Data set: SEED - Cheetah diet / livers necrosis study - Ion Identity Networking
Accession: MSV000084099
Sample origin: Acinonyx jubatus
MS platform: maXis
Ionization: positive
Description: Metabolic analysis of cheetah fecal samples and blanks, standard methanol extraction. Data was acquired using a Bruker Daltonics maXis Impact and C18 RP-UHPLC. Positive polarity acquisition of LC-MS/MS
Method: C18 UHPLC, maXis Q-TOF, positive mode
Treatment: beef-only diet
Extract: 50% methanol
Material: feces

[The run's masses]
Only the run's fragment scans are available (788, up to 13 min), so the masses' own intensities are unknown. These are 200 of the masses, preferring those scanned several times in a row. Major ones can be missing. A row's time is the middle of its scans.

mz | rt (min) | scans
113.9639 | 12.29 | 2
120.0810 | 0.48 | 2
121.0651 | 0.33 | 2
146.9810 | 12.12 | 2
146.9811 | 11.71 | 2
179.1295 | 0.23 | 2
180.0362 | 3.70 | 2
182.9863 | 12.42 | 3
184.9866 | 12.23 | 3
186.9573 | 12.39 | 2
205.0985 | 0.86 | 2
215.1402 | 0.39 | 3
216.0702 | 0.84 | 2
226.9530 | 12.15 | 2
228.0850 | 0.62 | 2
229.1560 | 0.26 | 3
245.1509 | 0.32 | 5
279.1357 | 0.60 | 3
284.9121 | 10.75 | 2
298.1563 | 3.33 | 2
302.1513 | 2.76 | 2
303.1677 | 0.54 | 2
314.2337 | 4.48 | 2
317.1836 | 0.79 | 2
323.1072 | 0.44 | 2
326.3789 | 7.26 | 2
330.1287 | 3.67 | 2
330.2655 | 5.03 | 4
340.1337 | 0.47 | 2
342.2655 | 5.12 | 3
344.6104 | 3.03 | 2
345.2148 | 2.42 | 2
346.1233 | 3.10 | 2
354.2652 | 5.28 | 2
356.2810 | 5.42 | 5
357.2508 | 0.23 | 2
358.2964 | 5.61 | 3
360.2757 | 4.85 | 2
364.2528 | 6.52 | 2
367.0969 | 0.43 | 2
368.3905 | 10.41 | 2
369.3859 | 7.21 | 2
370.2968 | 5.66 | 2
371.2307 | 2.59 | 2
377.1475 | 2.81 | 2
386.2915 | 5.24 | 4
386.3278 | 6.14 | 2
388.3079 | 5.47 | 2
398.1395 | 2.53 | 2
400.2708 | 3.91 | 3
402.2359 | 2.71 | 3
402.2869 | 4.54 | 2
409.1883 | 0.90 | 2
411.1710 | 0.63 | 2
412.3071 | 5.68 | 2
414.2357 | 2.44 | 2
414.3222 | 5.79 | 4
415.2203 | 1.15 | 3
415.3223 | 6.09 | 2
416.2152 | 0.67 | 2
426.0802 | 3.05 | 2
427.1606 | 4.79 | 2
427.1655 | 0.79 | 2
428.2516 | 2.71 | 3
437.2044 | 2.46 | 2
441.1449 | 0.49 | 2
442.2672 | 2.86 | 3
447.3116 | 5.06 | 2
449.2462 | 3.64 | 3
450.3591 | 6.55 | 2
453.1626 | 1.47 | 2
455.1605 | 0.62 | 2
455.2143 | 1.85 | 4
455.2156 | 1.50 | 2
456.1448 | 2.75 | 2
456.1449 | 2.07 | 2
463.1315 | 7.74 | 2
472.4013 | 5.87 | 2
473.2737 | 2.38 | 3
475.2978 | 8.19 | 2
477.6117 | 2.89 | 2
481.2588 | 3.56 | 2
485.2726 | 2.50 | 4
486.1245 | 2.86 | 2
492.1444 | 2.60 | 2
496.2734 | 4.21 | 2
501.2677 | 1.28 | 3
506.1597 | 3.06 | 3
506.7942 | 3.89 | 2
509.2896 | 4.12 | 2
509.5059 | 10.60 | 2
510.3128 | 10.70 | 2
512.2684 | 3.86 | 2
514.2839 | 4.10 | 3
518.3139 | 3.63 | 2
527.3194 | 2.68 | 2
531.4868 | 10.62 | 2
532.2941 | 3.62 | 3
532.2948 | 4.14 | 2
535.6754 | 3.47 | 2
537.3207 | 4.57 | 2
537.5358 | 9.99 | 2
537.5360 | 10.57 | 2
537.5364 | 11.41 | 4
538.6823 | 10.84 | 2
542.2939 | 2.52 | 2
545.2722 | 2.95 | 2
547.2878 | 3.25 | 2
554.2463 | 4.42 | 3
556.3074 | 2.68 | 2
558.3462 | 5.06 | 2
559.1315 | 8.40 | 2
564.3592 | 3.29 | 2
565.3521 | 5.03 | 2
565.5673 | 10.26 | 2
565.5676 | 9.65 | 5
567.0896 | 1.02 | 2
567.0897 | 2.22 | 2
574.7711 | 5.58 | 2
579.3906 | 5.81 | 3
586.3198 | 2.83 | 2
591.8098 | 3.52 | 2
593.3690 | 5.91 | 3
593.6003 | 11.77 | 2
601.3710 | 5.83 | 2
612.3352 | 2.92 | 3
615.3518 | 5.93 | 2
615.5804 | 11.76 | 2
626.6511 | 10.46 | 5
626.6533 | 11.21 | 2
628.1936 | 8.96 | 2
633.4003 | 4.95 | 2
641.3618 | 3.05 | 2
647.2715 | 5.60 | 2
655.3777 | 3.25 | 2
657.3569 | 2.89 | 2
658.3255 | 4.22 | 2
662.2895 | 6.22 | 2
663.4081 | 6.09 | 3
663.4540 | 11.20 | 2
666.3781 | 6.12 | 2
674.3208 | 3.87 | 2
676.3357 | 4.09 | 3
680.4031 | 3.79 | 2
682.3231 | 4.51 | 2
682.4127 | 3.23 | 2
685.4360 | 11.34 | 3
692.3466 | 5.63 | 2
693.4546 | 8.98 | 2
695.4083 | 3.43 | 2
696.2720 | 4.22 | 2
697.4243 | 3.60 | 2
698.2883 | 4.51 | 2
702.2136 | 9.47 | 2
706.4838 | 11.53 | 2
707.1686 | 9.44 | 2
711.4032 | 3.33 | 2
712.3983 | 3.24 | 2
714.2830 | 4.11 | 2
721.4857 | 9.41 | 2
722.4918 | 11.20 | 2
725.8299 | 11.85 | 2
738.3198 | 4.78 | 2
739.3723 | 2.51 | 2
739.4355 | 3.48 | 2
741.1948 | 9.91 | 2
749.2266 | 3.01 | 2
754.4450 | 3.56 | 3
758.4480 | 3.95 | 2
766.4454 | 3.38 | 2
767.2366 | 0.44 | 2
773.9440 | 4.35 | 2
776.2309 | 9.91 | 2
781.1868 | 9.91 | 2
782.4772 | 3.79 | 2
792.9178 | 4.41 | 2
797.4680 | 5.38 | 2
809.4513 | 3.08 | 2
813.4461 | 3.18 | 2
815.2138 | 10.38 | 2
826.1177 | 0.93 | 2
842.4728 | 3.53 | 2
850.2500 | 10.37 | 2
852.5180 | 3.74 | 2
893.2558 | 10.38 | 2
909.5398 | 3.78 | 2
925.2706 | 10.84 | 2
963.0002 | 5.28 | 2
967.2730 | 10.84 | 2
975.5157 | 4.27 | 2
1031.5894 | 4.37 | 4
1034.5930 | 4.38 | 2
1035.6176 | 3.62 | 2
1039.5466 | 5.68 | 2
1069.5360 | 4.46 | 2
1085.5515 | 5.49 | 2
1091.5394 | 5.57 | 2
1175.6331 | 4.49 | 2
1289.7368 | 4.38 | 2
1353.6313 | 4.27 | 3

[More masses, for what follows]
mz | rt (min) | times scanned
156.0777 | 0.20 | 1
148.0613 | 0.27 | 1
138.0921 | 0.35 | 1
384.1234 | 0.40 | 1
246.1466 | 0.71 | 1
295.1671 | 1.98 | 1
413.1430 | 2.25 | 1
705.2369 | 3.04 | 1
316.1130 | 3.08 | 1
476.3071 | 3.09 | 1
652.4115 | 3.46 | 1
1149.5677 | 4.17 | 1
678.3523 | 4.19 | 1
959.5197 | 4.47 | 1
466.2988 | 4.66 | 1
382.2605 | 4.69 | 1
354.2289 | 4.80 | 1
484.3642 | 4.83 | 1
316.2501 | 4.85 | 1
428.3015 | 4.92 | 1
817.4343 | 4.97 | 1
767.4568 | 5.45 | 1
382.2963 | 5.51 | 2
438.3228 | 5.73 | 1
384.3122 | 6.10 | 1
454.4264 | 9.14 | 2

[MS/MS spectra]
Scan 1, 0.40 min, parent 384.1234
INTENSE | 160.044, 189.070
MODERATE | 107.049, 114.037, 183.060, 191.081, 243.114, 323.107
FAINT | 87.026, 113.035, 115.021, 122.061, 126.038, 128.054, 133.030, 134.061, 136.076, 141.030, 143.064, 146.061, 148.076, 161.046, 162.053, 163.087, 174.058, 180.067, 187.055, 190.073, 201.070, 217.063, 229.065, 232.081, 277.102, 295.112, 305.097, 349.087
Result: Tentatively amoxicilloic acid, CC1(C)SC(C(NC(=O)C(N)c2ccc(O)cc2)C(=O)O)NC1C(=O)O or a related isomer (C16H21N3O6S, [M+H]+).
Peak assignments:
  323.107 = C15H19N2O4S+ (CH3NO2 lost)
  305.097 = C15H17N2O3S+ (CH5NO3 lost)
  277.102 = C14H17N2O2S+
  243.114 = C14H15N2O2+
  217.063 = C11H9N2O3+
  191.081 = C10H11N2O2+
  174.058 = C7H12NO2S+
  163.087 = C9H11N2O+
  160.044 = C6H10NO2S+
  148.076 = C9H10NO+
  143.064 = C6H11N2S+
  136.076 = C8H10NO+
  134.061 = C8H8NO+
  133.030 = C8H5O2+
  128.054 = C6H10NS+
  126.038 = C6H8NS+
  122.061 = C7H8NO+
  114.037 = C5H8NS+
  107.049 = C7H7O+

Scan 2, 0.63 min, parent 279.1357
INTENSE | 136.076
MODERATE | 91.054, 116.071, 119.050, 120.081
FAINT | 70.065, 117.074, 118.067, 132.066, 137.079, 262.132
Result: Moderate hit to tyrosyl-proline, NC(Cc1ccc(O)cc1)C(=O)N1CCCC1C(=O)O; C14H18N2O4 as [M+H]+. The formula is firmer than the structure. Compound class: Organic acids and derivatives / Carboxylic acids and derivatives.
Peak assignments:
  136.076 = C8H10NO+
  119.050 = C8H7O+
  118.067 = C8H8N+
  116.071 = C5H10NO2+
  91.054 = C7H7+
  70.065 = C4H8N+

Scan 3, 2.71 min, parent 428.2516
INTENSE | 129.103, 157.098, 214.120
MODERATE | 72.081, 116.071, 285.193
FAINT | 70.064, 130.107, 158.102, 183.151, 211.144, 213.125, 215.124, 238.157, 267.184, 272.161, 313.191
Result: Tentatively CC(C)C(NC(=O)CN)C(=O)NCC(=O)NC(C(=O)N1CCCC1C(=O)O)C(C)C or a related isomer (C19H33N5O6, [M+H]+). Likely class: Polypeptides.
Peak assignments:
  285.193 = C13H25N4O3+
  214.120 = C9H16N3O3+
  183.151 = C10H19N2O+
  157.098 = C7H13N2O2+
  129.103 = C6H13N2O+
  116.071 = C5H10NO2+
  72.081 = C4H10N+

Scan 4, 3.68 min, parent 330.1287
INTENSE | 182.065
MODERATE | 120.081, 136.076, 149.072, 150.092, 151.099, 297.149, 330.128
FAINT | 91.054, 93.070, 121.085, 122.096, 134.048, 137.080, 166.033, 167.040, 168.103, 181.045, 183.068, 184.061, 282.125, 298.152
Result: Ufiprazole, C17H19N3O2S, [M+H]+, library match (level 2). SMILES COc1ccc2[nH]c(SCc3ncc(C)c(OC)c3C)nc2c1. Class: Organoheterocyclic compounds / Benzimidazoles.
Peak assignments:
  330.128 = precursor
  282.125 = C16H16N3O2+ (CH4S lost)
  182.065 = C9H12NOS+ (*SCc1ncc(C)c(OC)c1C)
  181.045 = C8H9N2OS+ (*Sc1nc2cc(OC)ccc2[nH]1)
  168.103 = C9H14NO2+
  166.033 = C8H8NOS+
  150.092 = C9H12NO+ (*Cc1ncc(C)c(OC)c1C)
  149.072 = C8H9N2O+ (*c1nc2cc(OC)ccc2[nH]1)
  136.076 = C8H10NO+ (*c1ncc(C)c(OC)c1C)
  122.096 = C8H12N+
  120.081 = C8H10N+
  93.070 = C7H9+
  91.054 = C7H7+

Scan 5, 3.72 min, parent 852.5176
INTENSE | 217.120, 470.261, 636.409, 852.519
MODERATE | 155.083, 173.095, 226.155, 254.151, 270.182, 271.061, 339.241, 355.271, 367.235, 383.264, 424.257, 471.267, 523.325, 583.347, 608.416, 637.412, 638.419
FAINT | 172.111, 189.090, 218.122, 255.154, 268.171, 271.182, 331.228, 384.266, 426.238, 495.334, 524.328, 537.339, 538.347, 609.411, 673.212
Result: Tentatively CC(C)CC(NC(=O)C(NC(=O)C1CCCN1C(=O)C(C)NC(=O)C(NC(=O)CNC(=O)C1CCCN1C(=O)C(N)C(C)C)C(C)C)C(C)O)C(=O)NC(C(=O)O)C(C)C or a related isomer (C40H69N9O11, [M+H]+).
Peak assignments:
  852.519 = precursor
  271.182 = C17H23N2O+
  268.171 = C18H22NO+
  254.151 = C12H20N3O3+
  189.090 = C8H9N6+
  173.095 = C7H13N2O3+
  155.083 = C7H11N2O2+

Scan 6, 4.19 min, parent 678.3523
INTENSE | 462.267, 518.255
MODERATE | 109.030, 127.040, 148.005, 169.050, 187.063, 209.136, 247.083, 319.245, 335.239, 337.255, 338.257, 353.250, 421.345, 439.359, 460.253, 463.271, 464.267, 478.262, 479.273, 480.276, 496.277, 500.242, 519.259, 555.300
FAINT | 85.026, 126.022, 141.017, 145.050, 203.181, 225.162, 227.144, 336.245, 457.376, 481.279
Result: Tentatively CC(CCC(=O)NCCS(=O)(=O)O)C1CCC2C3C(O)CC4CC(OC5OC(CO)C(O)C(O)C5O)CCC4(C)C3CC(O)C12C or a related isomer (C32H55NO12S, [M+H]+). Likely class: Steroids and steroid derivatives. A better scan would help confirm this.
Candidates for C32H55NO12S [M+H]+, with the chance of each:
  CC(CCC(=O)NCCS(=O)(=O)O)C1CCC2C3C(O)CC4CC(OC5OC(CO)C(O)C(O)C5O)CCC4(C)C3CC(O)C12C (35%)
  not listed (65%)
Peak assignments:
  555.300 = C29H47O8S+
  421.345 = C30H45O+
  247.083 = C10H15O7+
  227.144 = C16H19O+
  209.136 = C13H21S+
  203.181 = C15H23+
  187.063 = C8H11O5+
  169.050 = C8H9O4+
  145.050 = C6H9O4+
  127.040 = C6H7O3+
  126.022 = C2H8NO3S+
  109.030 = C6H5O2+

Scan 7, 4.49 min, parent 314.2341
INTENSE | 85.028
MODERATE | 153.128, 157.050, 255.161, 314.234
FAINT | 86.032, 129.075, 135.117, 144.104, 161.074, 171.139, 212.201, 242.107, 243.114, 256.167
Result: Level 3: CAR 10:1 | C17H31NO4 | [M+H]+.
Peak assignments:
  314.234 = precursor
  255.161 = C14H23O4+ (C3H9N lost)
  171.139 = C10H19O2+
  157.050 = C7H9O4+
  153.128 = C10H17O+
  144.104 = C7H14NO2+
  85.028 = C4H5O2+

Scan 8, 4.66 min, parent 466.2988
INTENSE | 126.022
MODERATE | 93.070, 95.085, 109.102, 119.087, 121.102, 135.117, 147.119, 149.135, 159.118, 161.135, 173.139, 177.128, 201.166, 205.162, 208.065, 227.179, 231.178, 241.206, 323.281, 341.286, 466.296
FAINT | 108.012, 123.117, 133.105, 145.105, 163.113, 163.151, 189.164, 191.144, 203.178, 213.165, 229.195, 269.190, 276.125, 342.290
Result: Neutral formula C26H45NO5S ([M+H-H2O]+); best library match Taurolithocholic acid, SMILES CC(CCC(=O)NCCS(=O)(=O)O)C1CCC2C3CCC4CC(O)CCC4(C)C3CCC12C. Isomers are not excluded. Class: Lipids and lipid-like molecules > Steroids and steroid derivatives.
Peak assignments:
  466.296 = precursor
  323.281 = C21H39S+
  231.178 = C13H27OS+
  227.179 = C17H23+
  213.165 = C16H21+
  208.065 = C7H14NO4S+ (*C(C)CCC(=O)NCCS(=O)(=O)O)
  191.144 = C13H19O+
  189.164 = C14H21+
  177.128 = C12H17O+
  163.113 = C11H15O+
  161.135 = C12H17+
  159.118 = C12H15+
  147.119 = C8H19S+
  145.105 = C8H17S+
  135.117 = C10H15+
  133.105 = C7H17S+
  126.022 = C2H8NO3S+
  123.117 = C9H15+
  121.102 = C9H13+
  119.087 = C9H11+
  109.102 = C8H13+
  95.085 = C7H11+
  93.070 = C7H9+

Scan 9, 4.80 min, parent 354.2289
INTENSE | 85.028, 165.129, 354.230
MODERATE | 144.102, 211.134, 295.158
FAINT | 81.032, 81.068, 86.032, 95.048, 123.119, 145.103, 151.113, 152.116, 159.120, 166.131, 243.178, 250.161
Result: CAR 12:3;O, C19H31NO5, [M+H]+; acylcarnitine by its class-specific fragments. Only the carbons, unsaturation and extra oxygens of the chain are known.
Peak assignments:
  354.230 = precursor
  211.134 = C12H19O3+
  165.129 = C11H17O+
  151.113 = C10H15O+
  144.102 = C7H14NO2+
  95.048 = C6H7O+
  85.028 = C4H5O2+
  81.032 = C5H5O+

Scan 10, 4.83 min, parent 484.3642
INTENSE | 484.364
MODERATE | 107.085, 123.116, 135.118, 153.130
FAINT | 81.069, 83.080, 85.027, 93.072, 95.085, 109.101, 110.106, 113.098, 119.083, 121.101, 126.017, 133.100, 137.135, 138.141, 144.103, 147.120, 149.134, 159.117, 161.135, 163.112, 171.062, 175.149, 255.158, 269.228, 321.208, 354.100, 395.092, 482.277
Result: Lipid: CAR 20:2;O2 (C27H49NO6, [M+H]+). The places of the oxygens and of any double bond are not determined.
Peak assignments:
  484.364 = precursor
  255.158 = C14H23O4+
  175.149 = C13H19+
  163.112 = C11H15O+
  161.135 = C12H17+
  159.117 = C12H15+
  153.130 = C10H17O+
  149.134 = C11H17+
  144.103 = C7H14NO2+
  135.118 = C10H15+
  133.100 = C10H13+
  123.116 = C9H15+
  121.101 = C9H13+
  113.098 = C7H13O+
  109.101 = C8H13+
  107.085 = C8H11+
  95.085 = C7H11+
  93.072 = C7H9+
  85.027 = C4H5O2+
  81.069 = C6H9+

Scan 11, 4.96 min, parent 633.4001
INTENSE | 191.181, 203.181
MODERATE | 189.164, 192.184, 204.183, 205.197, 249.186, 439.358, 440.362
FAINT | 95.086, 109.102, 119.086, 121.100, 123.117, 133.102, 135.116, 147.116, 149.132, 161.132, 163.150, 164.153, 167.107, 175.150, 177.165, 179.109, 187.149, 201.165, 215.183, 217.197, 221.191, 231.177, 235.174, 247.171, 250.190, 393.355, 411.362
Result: Likely Calenduloside E, CC1(C)CCC2(C(=O)O)CCC3(C)C(=CCC4C5(C)CCC(OC6OC(C(=O)O)C(O)C(O)C6O)C(C)(C)C5CCC43C)C2C1 or a close isomer (C36H56O9, [M+H]+). Likely class: Prenol lipids.
Peak assignments:
  439.358 = C30H47O2+
  393.355 = C29H45+
  249.186 = C16H25O2+
  247.171 = C16H23O2+
  221.191 = C15H25O+
  217.197 = C16H25+
  205.197 = C15H25+
  203.181 = C15H23+
  201.165 = C15H21+
  191.181 = C14H23+
  189.164 = C14H21+
  163.150 = C12H19+
  161.132 = C12H17+
  149.132 = C11H17+
  147.116 = C11H15+
  135.116 = C10H15+
  133.102 = C10H13+
  123.117 = C9H15+
  121.100 = C9H13+
  109.102 = C8H13+

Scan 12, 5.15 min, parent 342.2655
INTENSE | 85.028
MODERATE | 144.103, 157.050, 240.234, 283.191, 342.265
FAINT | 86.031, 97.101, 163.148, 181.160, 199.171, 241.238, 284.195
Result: [M+H]+ of CAR 12:1, C19H35NO4 (rule-based lipid annotation).
Peak assignments:
  342.265 = precursor
  283.191 = C16H27O4+ (C3H9N lost)
  240.234 = C15H30NO+
  199.171 = C12H23O2+
  181.160 = C12H21O+
  157.050 = C7H9O4+
  144.103 = C7H14NO2+
  85.028 = C4H5O2+

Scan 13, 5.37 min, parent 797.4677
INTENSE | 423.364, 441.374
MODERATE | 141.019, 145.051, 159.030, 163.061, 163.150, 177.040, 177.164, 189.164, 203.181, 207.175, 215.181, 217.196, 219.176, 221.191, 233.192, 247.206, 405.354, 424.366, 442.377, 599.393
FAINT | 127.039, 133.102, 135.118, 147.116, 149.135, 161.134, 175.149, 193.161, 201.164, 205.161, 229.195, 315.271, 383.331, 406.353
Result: Tentatively Soyasaponin III, CC1(C)CC(O)C2(C)CCC3(C)C(=CCC4C5(C)CCC(OC6OC(C(=O)O)C(O)C(O)C6OC6OC(CO)C(O)C(O)C6O)C(C)(CO)C5CCC43C)C2C1 or a related isomer (C42H68O14, [M+H]+). Likely class: Prenol lipids.
Peak assignments:
  599.393 = C36H55O7+
  441.374 = C30H49O2+
  423.364 = C30H47O+
  405.354 = C30H45+
  383.331 = C27H43O+
  315.271 = C22H35O+
  247.206 = C17H27O+
  233.192 = C16H25O+
  229.195 = C17H25+
  221.191 = C15H25O+
  219.176 = C15H23O+
  217.196 = C16H25+
  215.181 = C16H23+
  207.175 = C14H23O+
  205.161 = C14H21O+
  203.181 = C15H23+
  201.164 = C15H21+
  193.161 = C13H21O+
  189.164 = C14H21+
  177.164 = C13H21+
  177.040 = C6H9O6+
  175.149 = C13H19+
  163.150 = C12H19+
  163.061 = C6H11O5+
  161.134 = C12H17+
  159.030 = C6H7O5+
  147.116 = C11H15+
  145.051 = C6H9O4+
  141.019 = C6H5O4+
  135.118 = C10H15+
  133.102 = C10H13+
  127.039 = C6H7O3+

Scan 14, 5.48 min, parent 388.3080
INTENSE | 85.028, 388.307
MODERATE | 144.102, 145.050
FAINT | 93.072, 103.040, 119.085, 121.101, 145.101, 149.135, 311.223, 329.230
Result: Fragments are those of a acylcarnitine. Mass fits CAR 14:0;O, C21H41NO5, as [M+H]+. The places of the oxygens and of any double bond are not determined.
Peak assignments:
  388.307 = precursor
  311.223 = C18H31O4+
  145.101 = C11H13+
  145.050 = C6H9O4+
  144.102 = C7H14NO2+
  121.101 = C9H13+
  119.085 = C9H11+
  103.040 = C4H7O3+
  93.072 = C7H9+
  85.028 = C4H5O2+

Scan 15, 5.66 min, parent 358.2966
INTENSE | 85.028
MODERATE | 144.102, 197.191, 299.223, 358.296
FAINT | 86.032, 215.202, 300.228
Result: Level 3: CAR 13:0 | C20H39NO4 | [M+H]+.
Peak assignments:
  358.296 = precursor
  299.223 = C17H31O4+ (C3H9N lost)
  197.191 = C13H25O+
  144.102 = C7H14NO2+
  85.028 = C4H5O2+

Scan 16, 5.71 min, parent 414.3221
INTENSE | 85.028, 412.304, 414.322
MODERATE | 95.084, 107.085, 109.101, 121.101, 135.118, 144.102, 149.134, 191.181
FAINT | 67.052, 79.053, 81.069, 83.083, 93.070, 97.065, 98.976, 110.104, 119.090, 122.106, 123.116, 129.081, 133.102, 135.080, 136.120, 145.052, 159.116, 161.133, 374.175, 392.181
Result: [M+H]+ of CAR 16:1;O, C23H43NO5 (rule-based lipid annotation). The places of the oxygens and of any double bond are not determined.
Peak assignments:
  414.322 = precursor
  191.181 = C14H23+
  161.133 = C12H17+
  149.134 = C11H17+
  145.052 = C6H9O4+
  144.102 = C7H14NO2+
  135.118 = C10H15+
  135.080 = C9H11O+
  133.102 = C10H13+
  121.101 = C9H13+
  109.101 = C8H13+
  107.085 = C8H11+
  97.065 = C6H9O+
  93.070 = C7H9+
  85.028 = C4H5O2+
  81.069 = C6H9+
  79.053 = C6H7+

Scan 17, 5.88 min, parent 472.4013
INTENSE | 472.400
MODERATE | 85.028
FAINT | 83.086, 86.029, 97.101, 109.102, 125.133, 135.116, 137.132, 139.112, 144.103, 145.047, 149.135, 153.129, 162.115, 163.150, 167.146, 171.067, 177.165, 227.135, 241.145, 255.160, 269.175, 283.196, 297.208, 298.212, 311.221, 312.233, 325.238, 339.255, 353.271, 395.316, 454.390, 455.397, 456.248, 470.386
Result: Level 3: CAR 20:0;O | C27H53NO5 | [M+H]+. Only the carbons, unsaturation and extra oxygens of the chain are known.
Peak assignments:
  472.400 = precursor
  454.390 = C27H52NO4+ (H2O lost)
  395.316 = C24H43O4+
  255.160 = C14H23O4+
  241.145 = C13H21O4+
  177.165 = C13H21+
  171.067 = C8H11O4+
  163.150 = C12H19+
  153.129 = C10H17O+
  144.103 = C7H14NO2+
  139.112 = C9H15O+
  135.116 = C10H15+
  109.102 = C8H13+
  97.101 = C7H13+
  85.028 = C4H5O2+
  83.086 = C6H11+

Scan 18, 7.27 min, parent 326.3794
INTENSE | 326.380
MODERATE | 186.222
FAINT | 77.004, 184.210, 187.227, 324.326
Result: Tentatively Didecyl-dimethylammonium, CCCCCCCCCC[N+](C)(C)CCCCCCCCCC or a related isomer (C22H48N, [M]+). Likely class: Organonitrogen compounds.
Peak assignments:
  326.380 = precursor
  186.222 = C12H28N+

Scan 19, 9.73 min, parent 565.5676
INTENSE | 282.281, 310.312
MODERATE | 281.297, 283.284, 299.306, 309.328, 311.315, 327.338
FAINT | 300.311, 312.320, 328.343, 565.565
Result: Likely N-[2-(hexadecanoylamino)ethyl]octadecanamide, CCCCCCCCCCCCCCCCCC(=O)NCCNC(=O)CCCCCCCCCCCCCCC or a close isomer (C36H72N2O2, [M+H]+). Likely class: Fatty Acyls.
Peak assignments:
  565.565 = precursor
  327.338 = C20H43N2O+
  310.312 = C20H40NO+
  309.328 = C20H41N2+
  299.306 = C18H39N2O+
  282.281 = C18H36NO+
  281.297 = C18H37N2+

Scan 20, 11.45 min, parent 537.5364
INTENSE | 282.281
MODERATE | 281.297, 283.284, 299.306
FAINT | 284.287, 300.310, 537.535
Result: Tentatively N-[2-(hexadecanoylamino)ethyl]hexadecanamide, CCCCCCCCCCCCCCCC(=O)NCCNC(=O)CCCCCCCCCCCCCCC or a related isomer (C34H68N2O2, [M+H]+). Likely class: Fatty Acyls.
Peak assignments:
  537.535 = precursor
  299.306 = C18H39N2O+
  282.281 = C18H36NO+
  281.297 = C18H37N2+

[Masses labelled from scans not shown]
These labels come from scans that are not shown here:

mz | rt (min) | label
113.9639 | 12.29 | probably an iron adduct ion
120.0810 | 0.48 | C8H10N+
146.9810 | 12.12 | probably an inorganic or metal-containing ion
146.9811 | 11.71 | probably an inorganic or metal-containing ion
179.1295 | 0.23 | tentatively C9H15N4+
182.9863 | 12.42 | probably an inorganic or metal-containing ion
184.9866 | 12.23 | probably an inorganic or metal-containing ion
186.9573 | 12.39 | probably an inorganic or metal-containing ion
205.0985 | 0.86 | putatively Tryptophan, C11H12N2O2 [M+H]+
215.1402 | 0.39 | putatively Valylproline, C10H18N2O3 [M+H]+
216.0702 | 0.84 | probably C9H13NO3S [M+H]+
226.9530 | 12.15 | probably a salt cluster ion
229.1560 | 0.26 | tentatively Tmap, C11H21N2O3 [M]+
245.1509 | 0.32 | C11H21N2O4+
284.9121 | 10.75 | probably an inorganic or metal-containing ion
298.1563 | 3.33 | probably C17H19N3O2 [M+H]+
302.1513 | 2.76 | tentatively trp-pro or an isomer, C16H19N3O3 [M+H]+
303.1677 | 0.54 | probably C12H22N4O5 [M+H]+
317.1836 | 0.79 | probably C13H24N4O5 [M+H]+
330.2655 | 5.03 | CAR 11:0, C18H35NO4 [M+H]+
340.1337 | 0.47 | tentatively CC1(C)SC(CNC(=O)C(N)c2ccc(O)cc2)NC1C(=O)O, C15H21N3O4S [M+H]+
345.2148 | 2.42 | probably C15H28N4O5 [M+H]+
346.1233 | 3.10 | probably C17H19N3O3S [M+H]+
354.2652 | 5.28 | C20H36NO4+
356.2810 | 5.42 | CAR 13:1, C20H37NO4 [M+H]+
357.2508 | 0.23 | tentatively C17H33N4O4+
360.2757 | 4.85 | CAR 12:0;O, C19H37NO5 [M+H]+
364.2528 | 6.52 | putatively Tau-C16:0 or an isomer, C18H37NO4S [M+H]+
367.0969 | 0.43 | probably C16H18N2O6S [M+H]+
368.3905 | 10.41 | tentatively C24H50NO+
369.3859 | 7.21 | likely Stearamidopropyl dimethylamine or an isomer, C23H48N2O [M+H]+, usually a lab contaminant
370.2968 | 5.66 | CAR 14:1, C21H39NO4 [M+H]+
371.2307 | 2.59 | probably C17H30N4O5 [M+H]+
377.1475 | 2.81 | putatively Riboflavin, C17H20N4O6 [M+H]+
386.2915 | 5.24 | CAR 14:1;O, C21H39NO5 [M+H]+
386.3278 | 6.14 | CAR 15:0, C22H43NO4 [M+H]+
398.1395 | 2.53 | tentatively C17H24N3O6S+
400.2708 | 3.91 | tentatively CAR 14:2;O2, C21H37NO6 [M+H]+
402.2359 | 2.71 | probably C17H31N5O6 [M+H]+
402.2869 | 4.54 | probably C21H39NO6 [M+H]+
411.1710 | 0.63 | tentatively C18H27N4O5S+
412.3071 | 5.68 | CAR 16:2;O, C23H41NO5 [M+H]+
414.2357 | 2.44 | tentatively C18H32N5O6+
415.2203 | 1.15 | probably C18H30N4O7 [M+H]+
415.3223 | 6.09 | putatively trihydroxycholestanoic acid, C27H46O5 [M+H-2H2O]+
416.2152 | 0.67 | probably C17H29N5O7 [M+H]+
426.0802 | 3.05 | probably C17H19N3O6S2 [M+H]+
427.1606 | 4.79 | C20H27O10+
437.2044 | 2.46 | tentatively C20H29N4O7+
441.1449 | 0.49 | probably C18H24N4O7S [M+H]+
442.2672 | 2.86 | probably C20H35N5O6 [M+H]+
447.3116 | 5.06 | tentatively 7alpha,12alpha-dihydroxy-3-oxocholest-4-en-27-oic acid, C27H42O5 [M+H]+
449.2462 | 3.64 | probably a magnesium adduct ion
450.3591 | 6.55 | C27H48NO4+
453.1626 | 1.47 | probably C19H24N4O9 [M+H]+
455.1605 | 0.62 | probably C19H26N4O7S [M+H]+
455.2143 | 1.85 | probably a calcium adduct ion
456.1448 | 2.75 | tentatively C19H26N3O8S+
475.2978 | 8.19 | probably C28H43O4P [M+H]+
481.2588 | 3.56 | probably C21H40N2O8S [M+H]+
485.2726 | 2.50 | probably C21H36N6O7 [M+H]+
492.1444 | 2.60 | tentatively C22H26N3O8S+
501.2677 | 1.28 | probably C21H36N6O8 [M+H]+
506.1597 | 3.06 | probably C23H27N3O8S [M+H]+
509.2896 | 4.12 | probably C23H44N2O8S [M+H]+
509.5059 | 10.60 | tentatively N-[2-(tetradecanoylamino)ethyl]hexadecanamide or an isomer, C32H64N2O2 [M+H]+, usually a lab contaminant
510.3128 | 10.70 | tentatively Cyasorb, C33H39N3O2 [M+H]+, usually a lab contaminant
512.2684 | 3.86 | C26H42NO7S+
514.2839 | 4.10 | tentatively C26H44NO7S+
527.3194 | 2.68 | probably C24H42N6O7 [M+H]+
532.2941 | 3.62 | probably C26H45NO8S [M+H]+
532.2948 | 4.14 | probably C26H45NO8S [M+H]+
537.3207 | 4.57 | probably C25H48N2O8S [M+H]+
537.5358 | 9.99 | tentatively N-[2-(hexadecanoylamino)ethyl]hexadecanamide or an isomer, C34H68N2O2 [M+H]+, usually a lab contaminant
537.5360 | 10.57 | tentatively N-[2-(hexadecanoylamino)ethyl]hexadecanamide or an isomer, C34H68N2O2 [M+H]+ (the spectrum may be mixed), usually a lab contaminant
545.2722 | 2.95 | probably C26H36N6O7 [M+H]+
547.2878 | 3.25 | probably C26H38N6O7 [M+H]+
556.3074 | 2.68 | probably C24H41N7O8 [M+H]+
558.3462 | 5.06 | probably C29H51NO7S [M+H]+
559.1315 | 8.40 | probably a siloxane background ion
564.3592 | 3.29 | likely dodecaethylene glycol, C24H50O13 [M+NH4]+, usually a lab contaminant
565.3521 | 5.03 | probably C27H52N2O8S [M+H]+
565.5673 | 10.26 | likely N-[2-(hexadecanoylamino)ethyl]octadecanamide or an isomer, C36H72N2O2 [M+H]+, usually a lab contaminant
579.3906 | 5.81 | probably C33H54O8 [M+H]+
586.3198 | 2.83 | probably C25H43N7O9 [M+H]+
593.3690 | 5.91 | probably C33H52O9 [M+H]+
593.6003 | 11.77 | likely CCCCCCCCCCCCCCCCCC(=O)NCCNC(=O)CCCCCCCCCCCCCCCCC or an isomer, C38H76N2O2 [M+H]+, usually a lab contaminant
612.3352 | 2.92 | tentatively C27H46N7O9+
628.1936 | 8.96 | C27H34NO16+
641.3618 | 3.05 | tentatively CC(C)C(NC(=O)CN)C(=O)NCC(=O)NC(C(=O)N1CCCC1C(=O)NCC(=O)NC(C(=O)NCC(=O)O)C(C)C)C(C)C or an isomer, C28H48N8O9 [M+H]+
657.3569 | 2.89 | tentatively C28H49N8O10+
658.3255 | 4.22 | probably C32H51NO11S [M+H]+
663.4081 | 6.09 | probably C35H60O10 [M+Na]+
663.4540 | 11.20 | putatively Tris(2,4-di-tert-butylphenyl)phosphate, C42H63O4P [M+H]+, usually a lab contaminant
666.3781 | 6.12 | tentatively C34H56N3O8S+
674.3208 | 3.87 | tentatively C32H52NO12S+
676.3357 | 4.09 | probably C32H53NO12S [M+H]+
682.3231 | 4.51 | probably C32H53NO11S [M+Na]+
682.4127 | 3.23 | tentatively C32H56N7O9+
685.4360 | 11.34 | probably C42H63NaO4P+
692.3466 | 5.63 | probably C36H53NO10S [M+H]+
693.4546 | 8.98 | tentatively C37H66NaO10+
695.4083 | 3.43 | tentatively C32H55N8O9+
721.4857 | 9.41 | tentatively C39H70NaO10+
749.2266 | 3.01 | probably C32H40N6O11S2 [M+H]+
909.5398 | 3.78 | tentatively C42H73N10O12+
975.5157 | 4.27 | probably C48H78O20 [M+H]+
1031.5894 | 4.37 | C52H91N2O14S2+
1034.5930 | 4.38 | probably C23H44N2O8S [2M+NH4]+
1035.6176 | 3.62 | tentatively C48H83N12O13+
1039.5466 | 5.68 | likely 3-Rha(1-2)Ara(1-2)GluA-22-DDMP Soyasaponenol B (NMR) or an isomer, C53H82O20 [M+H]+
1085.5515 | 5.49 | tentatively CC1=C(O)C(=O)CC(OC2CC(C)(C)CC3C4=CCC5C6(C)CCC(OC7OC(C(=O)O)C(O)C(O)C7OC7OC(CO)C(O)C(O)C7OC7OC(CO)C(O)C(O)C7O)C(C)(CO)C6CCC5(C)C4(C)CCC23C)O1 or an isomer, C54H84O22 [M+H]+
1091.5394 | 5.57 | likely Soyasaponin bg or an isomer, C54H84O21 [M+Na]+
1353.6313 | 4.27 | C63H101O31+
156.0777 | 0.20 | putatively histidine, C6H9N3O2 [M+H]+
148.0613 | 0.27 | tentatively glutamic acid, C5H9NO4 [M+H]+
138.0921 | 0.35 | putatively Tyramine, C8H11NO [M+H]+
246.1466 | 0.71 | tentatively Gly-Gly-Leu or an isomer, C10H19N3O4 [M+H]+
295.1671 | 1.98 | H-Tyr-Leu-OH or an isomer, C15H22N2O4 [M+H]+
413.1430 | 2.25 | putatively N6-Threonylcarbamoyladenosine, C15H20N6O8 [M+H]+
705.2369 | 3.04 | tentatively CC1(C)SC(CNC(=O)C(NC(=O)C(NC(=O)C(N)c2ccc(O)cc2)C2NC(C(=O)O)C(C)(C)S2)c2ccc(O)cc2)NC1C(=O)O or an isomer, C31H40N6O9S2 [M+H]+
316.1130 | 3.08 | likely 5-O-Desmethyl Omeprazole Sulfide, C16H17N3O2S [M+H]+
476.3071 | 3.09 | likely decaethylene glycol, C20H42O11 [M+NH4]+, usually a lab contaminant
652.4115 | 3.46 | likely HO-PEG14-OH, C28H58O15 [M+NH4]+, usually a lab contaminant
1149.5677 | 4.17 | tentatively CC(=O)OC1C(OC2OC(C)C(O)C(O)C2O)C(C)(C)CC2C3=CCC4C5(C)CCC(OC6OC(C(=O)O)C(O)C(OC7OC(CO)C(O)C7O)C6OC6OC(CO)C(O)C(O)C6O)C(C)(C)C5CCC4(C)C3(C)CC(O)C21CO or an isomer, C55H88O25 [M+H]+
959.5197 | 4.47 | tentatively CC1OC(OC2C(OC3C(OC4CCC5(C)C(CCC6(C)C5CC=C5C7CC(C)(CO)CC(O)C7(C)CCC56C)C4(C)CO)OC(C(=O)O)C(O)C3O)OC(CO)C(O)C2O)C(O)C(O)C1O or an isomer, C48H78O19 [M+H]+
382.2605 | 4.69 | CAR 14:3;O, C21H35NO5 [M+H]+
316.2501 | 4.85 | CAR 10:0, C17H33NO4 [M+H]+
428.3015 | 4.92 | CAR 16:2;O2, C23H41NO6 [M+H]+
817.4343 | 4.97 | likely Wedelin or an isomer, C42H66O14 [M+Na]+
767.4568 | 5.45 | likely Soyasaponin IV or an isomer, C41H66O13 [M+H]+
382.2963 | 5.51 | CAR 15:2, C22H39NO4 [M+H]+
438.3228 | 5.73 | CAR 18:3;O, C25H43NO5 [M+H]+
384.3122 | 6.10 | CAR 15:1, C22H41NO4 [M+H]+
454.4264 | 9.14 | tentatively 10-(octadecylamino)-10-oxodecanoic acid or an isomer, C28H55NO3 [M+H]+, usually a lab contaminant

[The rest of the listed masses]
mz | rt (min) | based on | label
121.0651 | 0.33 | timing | probably [M+H-NH3]+ of the molecule that gives 138.0921 (putatively Tyramine)
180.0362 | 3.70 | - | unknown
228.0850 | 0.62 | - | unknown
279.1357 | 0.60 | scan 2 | tentatively tyrosyl-proline or an isomer, C14H18N2O4 [M+H]+
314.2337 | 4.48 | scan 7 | CAR 10:1, C17H31NO4 [M+H]+
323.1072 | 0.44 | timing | probably [M+H-NH3]+ of the molecule that gives 340.1337 (tentatively CC1(C)SC(CNC(=O)C(N)c2ccc(O)cc2)NC1C(=O)O)
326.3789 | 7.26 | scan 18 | tentatively Didecyl-dimethylammonium or an isomer, C22H48N [M]+, usually a lab contaminant
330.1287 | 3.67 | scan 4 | putatively Ufiprazole, C17H19N3O2S [M+H]+
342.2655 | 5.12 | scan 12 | CAR 12:1, C19H35NO4 [M+H]+
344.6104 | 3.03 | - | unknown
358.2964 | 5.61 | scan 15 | CAR 13:0, C20H39NO4 [M+H]+
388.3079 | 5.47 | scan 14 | CAR 14:0;O, C21H41NO5 [M+H]+
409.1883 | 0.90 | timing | probably [2M+H]+ of the molecule that gives 205.0985 (putatively Tryptophan)
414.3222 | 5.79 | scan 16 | CAR 16:1;O, C23H43NO5 [M+H]+
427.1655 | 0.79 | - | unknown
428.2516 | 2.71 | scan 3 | tentatively CC(C)C(NC(=O)CN)C(=O)NCC(=O)NC(C(=O)N1CCCC1C(=O)O)C(C)C or an isomer, C19H33N5O6 [M+H]+
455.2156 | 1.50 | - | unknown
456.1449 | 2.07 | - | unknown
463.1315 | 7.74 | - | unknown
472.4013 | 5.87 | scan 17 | CAR 20:0;O, C27H53NO5 [M+H]+
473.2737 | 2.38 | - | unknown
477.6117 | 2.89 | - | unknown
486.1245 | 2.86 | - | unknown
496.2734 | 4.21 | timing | probably [M+H-2H2O]+ of the molecule that gives 532.2948 (C26H45NO8S)
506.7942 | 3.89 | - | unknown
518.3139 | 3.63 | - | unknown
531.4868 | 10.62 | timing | probably [M+Na]+ of the molecule that gives 509.5059 (C32H64N2O2), usually a lab contaminant
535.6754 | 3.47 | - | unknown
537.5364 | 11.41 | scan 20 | tentatively N-[2-(hexadecanoylamino)ethyl]hexadecanamide or an isomer, C34H68N2O2 [M+H]+, usually a lab contaminant
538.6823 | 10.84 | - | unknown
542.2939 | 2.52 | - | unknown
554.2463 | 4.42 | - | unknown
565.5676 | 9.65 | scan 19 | likely N-[2-(hexadecanoylamino)ethyl]octadecanamide or an isomer, C36H72N2O2 [M+H]+, usually a lab contaminant
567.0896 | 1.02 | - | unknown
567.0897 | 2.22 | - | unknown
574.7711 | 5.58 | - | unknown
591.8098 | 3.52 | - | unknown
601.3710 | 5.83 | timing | probably [M+Na]+ of the molecule that gives 579.3906 (C33H54O8)
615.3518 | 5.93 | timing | probably [M+Na]+ of the molecule that gives 593.3690 (C33H52O9)
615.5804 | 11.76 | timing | probably [M+Na]+ of the molecule that gives 593.6003 (C38H76N2O2), usually a lab contaminant
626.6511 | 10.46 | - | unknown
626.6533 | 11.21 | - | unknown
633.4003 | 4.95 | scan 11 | likely Calenduloside E or an isomer, C36H56O9 [M+H]+
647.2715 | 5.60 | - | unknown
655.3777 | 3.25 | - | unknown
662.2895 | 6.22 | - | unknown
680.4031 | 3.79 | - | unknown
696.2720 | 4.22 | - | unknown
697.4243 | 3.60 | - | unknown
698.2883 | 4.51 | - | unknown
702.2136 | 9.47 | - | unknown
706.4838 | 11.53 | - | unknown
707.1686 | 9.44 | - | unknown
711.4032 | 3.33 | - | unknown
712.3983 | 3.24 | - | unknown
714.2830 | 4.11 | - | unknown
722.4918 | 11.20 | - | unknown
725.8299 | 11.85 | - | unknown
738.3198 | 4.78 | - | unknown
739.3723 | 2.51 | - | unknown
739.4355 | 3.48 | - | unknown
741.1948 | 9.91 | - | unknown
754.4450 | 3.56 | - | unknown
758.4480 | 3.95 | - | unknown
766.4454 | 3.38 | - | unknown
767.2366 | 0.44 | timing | probably [2M+H]+ of the molecule that gives 384.1234 (tentatively amoxicilloic acid or an isomer)
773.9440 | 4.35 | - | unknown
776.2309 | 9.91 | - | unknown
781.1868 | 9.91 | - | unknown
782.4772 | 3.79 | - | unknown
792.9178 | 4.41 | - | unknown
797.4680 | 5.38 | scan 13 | tentatively Soyasaponin III or an isomer, C42H68O14 [M+H]+
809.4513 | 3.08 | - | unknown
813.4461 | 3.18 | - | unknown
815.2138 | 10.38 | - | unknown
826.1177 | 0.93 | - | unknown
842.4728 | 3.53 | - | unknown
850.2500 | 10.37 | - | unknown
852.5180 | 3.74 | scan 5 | tentatively CC(C)CC(NC(=O)C(NC(=O)C1CCCN1C(=O)C(C)NC(=O)C(NC(=O)CNC(=O)C1CCCN1C(=O)C(N)C(C)C)C(C)C)C(C)O)C(=O)NC(C(=O)O)C(C)C or an isomer, C40H69N9O11 [M+H]+
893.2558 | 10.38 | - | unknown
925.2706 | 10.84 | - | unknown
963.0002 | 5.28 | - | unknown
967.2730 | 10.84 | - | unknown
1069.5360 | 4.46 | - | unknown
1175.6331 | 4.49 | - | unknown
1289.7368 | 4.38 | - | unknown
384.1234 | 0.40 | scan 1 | tentatively amoxicilloic acid or an isomer, C16H21N3O6S [M+H]+
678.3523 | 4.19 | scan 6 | tentatively CC(CCC(=O)NCCS(=O)(=O)O)C1CCC2C3C(O)CC4CC(OC5OC(CO)C(O)C(O)C5O)CCC4(C)C3CC(O)C12C or an isomer, C32H55NO12S [M+H]+
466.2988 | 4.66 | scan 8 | putatively Taurolithocholic acid, C26H45NO5S [M+H-H2O]+
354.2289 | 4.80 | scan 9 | CAR 12:3;O, C19H31NO5 [M+H]+
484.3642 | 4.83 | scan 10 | CAR 20:2;O2, C27H49NO6 [M+H]+

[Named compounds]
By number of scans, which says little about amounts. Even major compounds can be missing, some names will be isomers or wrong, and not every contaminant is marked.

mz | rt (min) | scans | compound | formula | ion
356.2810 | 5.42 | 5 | CAR 13:1 | C20H37NO4 | [M+H]+
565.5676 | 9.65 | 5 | likely N-[2-(hexadecanoylamino)ethyl]octadecanamide or an isomer, usually a lab contaminant | C36H72N2O2 | [M+H]+
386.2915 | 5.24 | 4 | CAR 14:1;O | C21H39NO5 | [M+H]+
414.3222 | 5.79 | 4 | CAR 16:1;O | C23H43NO5 | [M+H]+
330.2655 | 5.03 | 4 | CAR 11:0 | C18H35NO4 | [M+H]+
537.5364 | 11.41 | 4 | tentatively N-[2-(hexadecanoylamino)ethyl]hexadecanamide or an isomer, usually a lab contaminant | C34H68N2O2 | [M+H]+
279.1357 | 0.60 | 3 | tentatively tyrosyl-proline or an isomer | C14H18N2O4 | [M+H]+
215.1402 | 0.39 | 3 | putatively Valylproline | C10H18N2O3 | [M+H]+
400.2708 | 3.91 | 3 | tentatively CAR 14:2;O2 | C21H37NO6 | [M+H]+
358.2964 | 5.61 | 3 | CAR 13:0 | C20H39NO4 | [M+H]+
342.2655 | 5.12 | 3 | CAR 12:1 | C19H35NO4 | [M+H]+
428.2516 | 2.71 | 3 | tentatively CC(C)C(NC(=O)CN)C(=O)NCC(=O)NC(C(=O)N1CCCC1C(=O)O)C(C)C or an isomer | C19H33N5O6 | [M+H]+
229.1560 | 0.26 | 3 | tentatively Tmap | C11H21N2O3 | [M]+
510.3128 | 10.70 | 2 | tentatively Cyasorb, usually a lab contaminant | C33H39N3O2 | [M+H]+
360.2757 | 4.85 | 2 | CAR 12:0;O | C19H37NO5 | [M+H]+
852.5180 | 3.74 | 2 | tentatively CC(C)CC(NC(=O)C(NC(=O)C1CCCN1C(=O)C(C)NC(=O)C(NC(=O)CNC(=O)C1CCCN1C(=O)C(N)C(C)C)C(C)C)C(C)O)C(=O)NC(C(=O)O)C(C)C or an isomer | C40H69N9O11 | [M+H]+
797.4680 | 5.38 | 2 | tentatively Soyasaponin III or an isomer | C42H68O14 | [M+H]+
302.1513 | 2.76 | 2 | tentatively trp-pro or an isomer | C16H19N3O3 | [M+H]+
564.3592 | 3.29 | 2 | likely dodecaethylene glycol, usually a lab contaminant | C24H50O13 | [M+NH4]+
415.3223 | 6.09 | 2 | putatively trihydroxycholestanoic acid | C27H46O5 | [M+H-2H2O]+
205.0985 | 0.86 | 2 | putatively Tryptophan | C11H12N2O2 | [M+H]+
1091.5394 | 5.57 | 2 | likely Soyasaponin bg or an isomer | C54H84O21 | [M+Na]+
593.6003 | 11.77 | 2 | likely CCCCCCCCCCCCCCCCCC(=O)NCCNC(=O)CCCCCCCCCCCCCCCCC or an isomer, usually a lab contaminant | C38H76N2O2 | [M+H]+
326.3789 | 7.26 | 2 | tentatively Didecyl-dimethylammonium or an isomer, usually a lab contaminant | C22H48N | [M]+
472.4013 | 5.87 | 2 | CAR 20:0;O | C27H53NO5 | [M+H]+
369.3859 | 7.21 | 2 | likely Stearamidopropyl dimethylamine or an isomer, usually a lab contaminant | C23H48N2O | [M+H]+
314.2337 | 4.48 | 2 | CAR 10:1 | C17H31NO4 | [M+H]+
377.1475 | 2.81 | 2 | putatively Riboflavin | C17H20N4O6 | [M+H]+
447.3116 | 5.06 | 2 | tentatively 7alpha,12alpha-dihydroxy-3-oxocholest-4-en-27-oic acid | C27H42O5 | [M+H]+
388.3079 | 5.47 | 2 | CAR 14:0;O | C21H41NO5 | [M+H]+
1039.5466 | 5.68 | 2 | likely 3-Rha(1-2)Ara(1-2)GluA-22-DDMP Soyasaponenol B (NMR) or an isomer | C53H82O20 | [M+H]+
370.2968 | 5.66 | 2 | CAR 14:1 | C21H39NO4 | [M+H]+
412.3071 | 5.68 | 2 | CAR 16:2;O | C23H41NO5 | [M+H]+
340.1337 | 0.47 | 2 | tentatively CC1(C)SC(CNC(=O)C(N)c2ccc(O)cc2)NC1C(=O)O | C15H21N3O4S | [M+H]+
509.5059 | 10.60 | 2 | tentatively N-[2-(tetradecanoylamino)ethyl]hexadecanamide or an isomer, usually a lab contaminant | C32H64N2O2 | [M+H]+
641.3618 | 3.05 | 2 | tentatively CC(C)C(NC(=O)CN)C(=O)NCC(=O)NC(C(=O)N1CCCC1C(=O)NCC(=O)NC(C(=O)NCC(=O)O)C(C)C)C(C)C or an isomer | C28H48N8O9 | [M+H]+
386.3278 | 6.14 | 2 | CAR 15:0 | C22H43NO4 | [M+H]+
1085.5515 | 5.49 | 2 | tentatively CC1=C(O)C(=O)CC(OC2CC(C)(C)CC3C4=CCC5C6(C)CCC(OC7OC(C(=O)O)C(O)C(O)C7OC7OC(CO)C(O)C(O)C7OC7OC(CO)C(O)C(O)C7O)C(C)(CO)C6CCC5(C)C4(C)CCC23C)O1 or an isomer | C54H84O22 | [M+H]+
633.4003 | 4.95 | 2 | likely Calenduloside E or an isomer | C36H56O9 | [M+H]+
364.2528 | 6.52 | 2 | putatively Tau-C16:0 or an isomer | C18H37NO4S | [M+H]+
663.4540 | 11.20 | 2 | putatively Tris(2,4-di-tert-butylphenyl)phosphate, usually a lab contaminant | C42H63O4P | [M+H]+
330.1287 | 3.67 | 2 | putatively Ufiprazole | C17H19N3O2S | [M+H]+
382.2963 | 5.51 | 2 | CAR 15:2 | C22H39NO4 | [M+H]+
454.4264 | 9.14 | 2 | tentatively 10-(octadecylamino)-10-oxodecanoic acid or an isomer, usually a lab contaminant | C28H55NO3 | [M+H]+
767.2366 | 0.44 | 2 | tentatively amoxicilloic acid or an isomer | C16H21N3O6S | probably [2M+H]+
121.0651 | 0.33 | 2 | putatively Tyramine | C8H11NO | probably [M+H-NH3]+
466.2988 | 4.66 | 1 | putatively Taurolithocholic acid | C26H45NO5S | [M+H-H2O]+
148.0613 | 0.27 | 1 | tentatively glutamic acid | C5H9NO4 | [M+H]+
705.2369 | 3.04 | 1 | tentatively CC1(C)SC(CNC(=O)C(NC(=O)C(NC(=O)C(N)c2ccc(O)cc2)C2NC(C(=O)O)C(C)(C)S2)c2ccc(O)cc2)NC1C(=O)O or an isomer | C31H40N6O9S2 | [M+H]+
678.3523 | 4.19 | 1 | tentatively CC(CCC(=O)NCCS(=O)(=O)O)C1CCC2C3C(O)CC4CC(OC5OC(CO)C(O)C(O)C5O)CCC4(C)C3CC(O)C12C or an isomer | C32H55NO12S | [M+H]+
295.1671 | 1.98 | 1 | H-Tyr-Leu-OH or an isomer | C15H22N2O4 | [M+H]+
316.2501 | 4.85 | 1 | CAR 10:0 | C17H33NO4 | [M+H]+
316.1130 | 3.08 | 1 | likely 5-O-Desmethyl Omeprazole Sulfide | C16H17N3O2S | [M+H]+
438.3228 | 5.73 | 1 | CAR 18:3;O | C25H43NO5 | [M+H]+
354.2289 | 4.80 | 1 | CAR 12:3;O | C19H31NO5 | [M+H]+
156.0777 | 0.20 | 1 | putatively histidine | C6H9N3O2 | [M+H]+
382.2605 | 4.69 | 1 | CAR 14:3;O | C21H35NO5 | [M+H]+
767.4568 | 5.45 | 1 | likely Soyasaponin IV or an isomer | C41H66O13 | [M+H]+
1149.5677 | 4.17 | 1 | tentatively CC(=O)OC1C(OC2OC(C)C(O)C(O)C2O)C(C)(C)CC2C3=CCC4C5(C)CCC(OC6OC(C(=O)O)C(O)C(OC7OC(CO)C(O)C7O)C6OC6OC(CO)C(O)C(O)C6O)C(C)(C)C5CCC4(C)C3(C)CC(O)C21CO or an isomer | C55H88O25 | [M+H]+
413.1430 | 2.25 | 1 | putatively N6-Threonylcarbamoyladenosine | C15H20N6O8 | [M+H]+
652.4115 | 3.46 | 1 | likely HO-PEG14-OH, usually a lab contaminant | C28H58O15 | [M+NH4]+
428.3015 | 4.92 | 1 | CAR 16:2;O2 | C23H41NO6 | [M+H]+
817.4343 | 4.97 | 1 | likely Wedelin or an isomer | C42H66O14 | [M+Na]+
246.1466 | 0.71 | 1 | tentatively Gly-Gly-Leu or an isomer | C10H19N3O4 | [M+H]+
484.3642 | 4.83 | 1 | CAR 20:2;O2 | C27H49NO6 | [M+H]+
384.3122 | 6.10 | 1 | CAR 15:1 | C22H41NO4 | [M+H]+
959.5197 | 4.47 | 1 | tentatively CC1OC(OC2C(OC3C(OC4CCC5(C)C(CCC6(C)C5CC=C5C7CC(C)(CO)CC(O)C7(C)CCC56C)C4(C)CO)OC(C(=O)O)C(O)C3O)OC(CO)C(O)C2O)C(O)C(O)C1O or an isomer | C48H78O19 | [M+H]+
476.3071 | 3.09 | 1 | likely decaethylene glycol, usually a lab contaminant | C20H42O11 | [M+NH4]+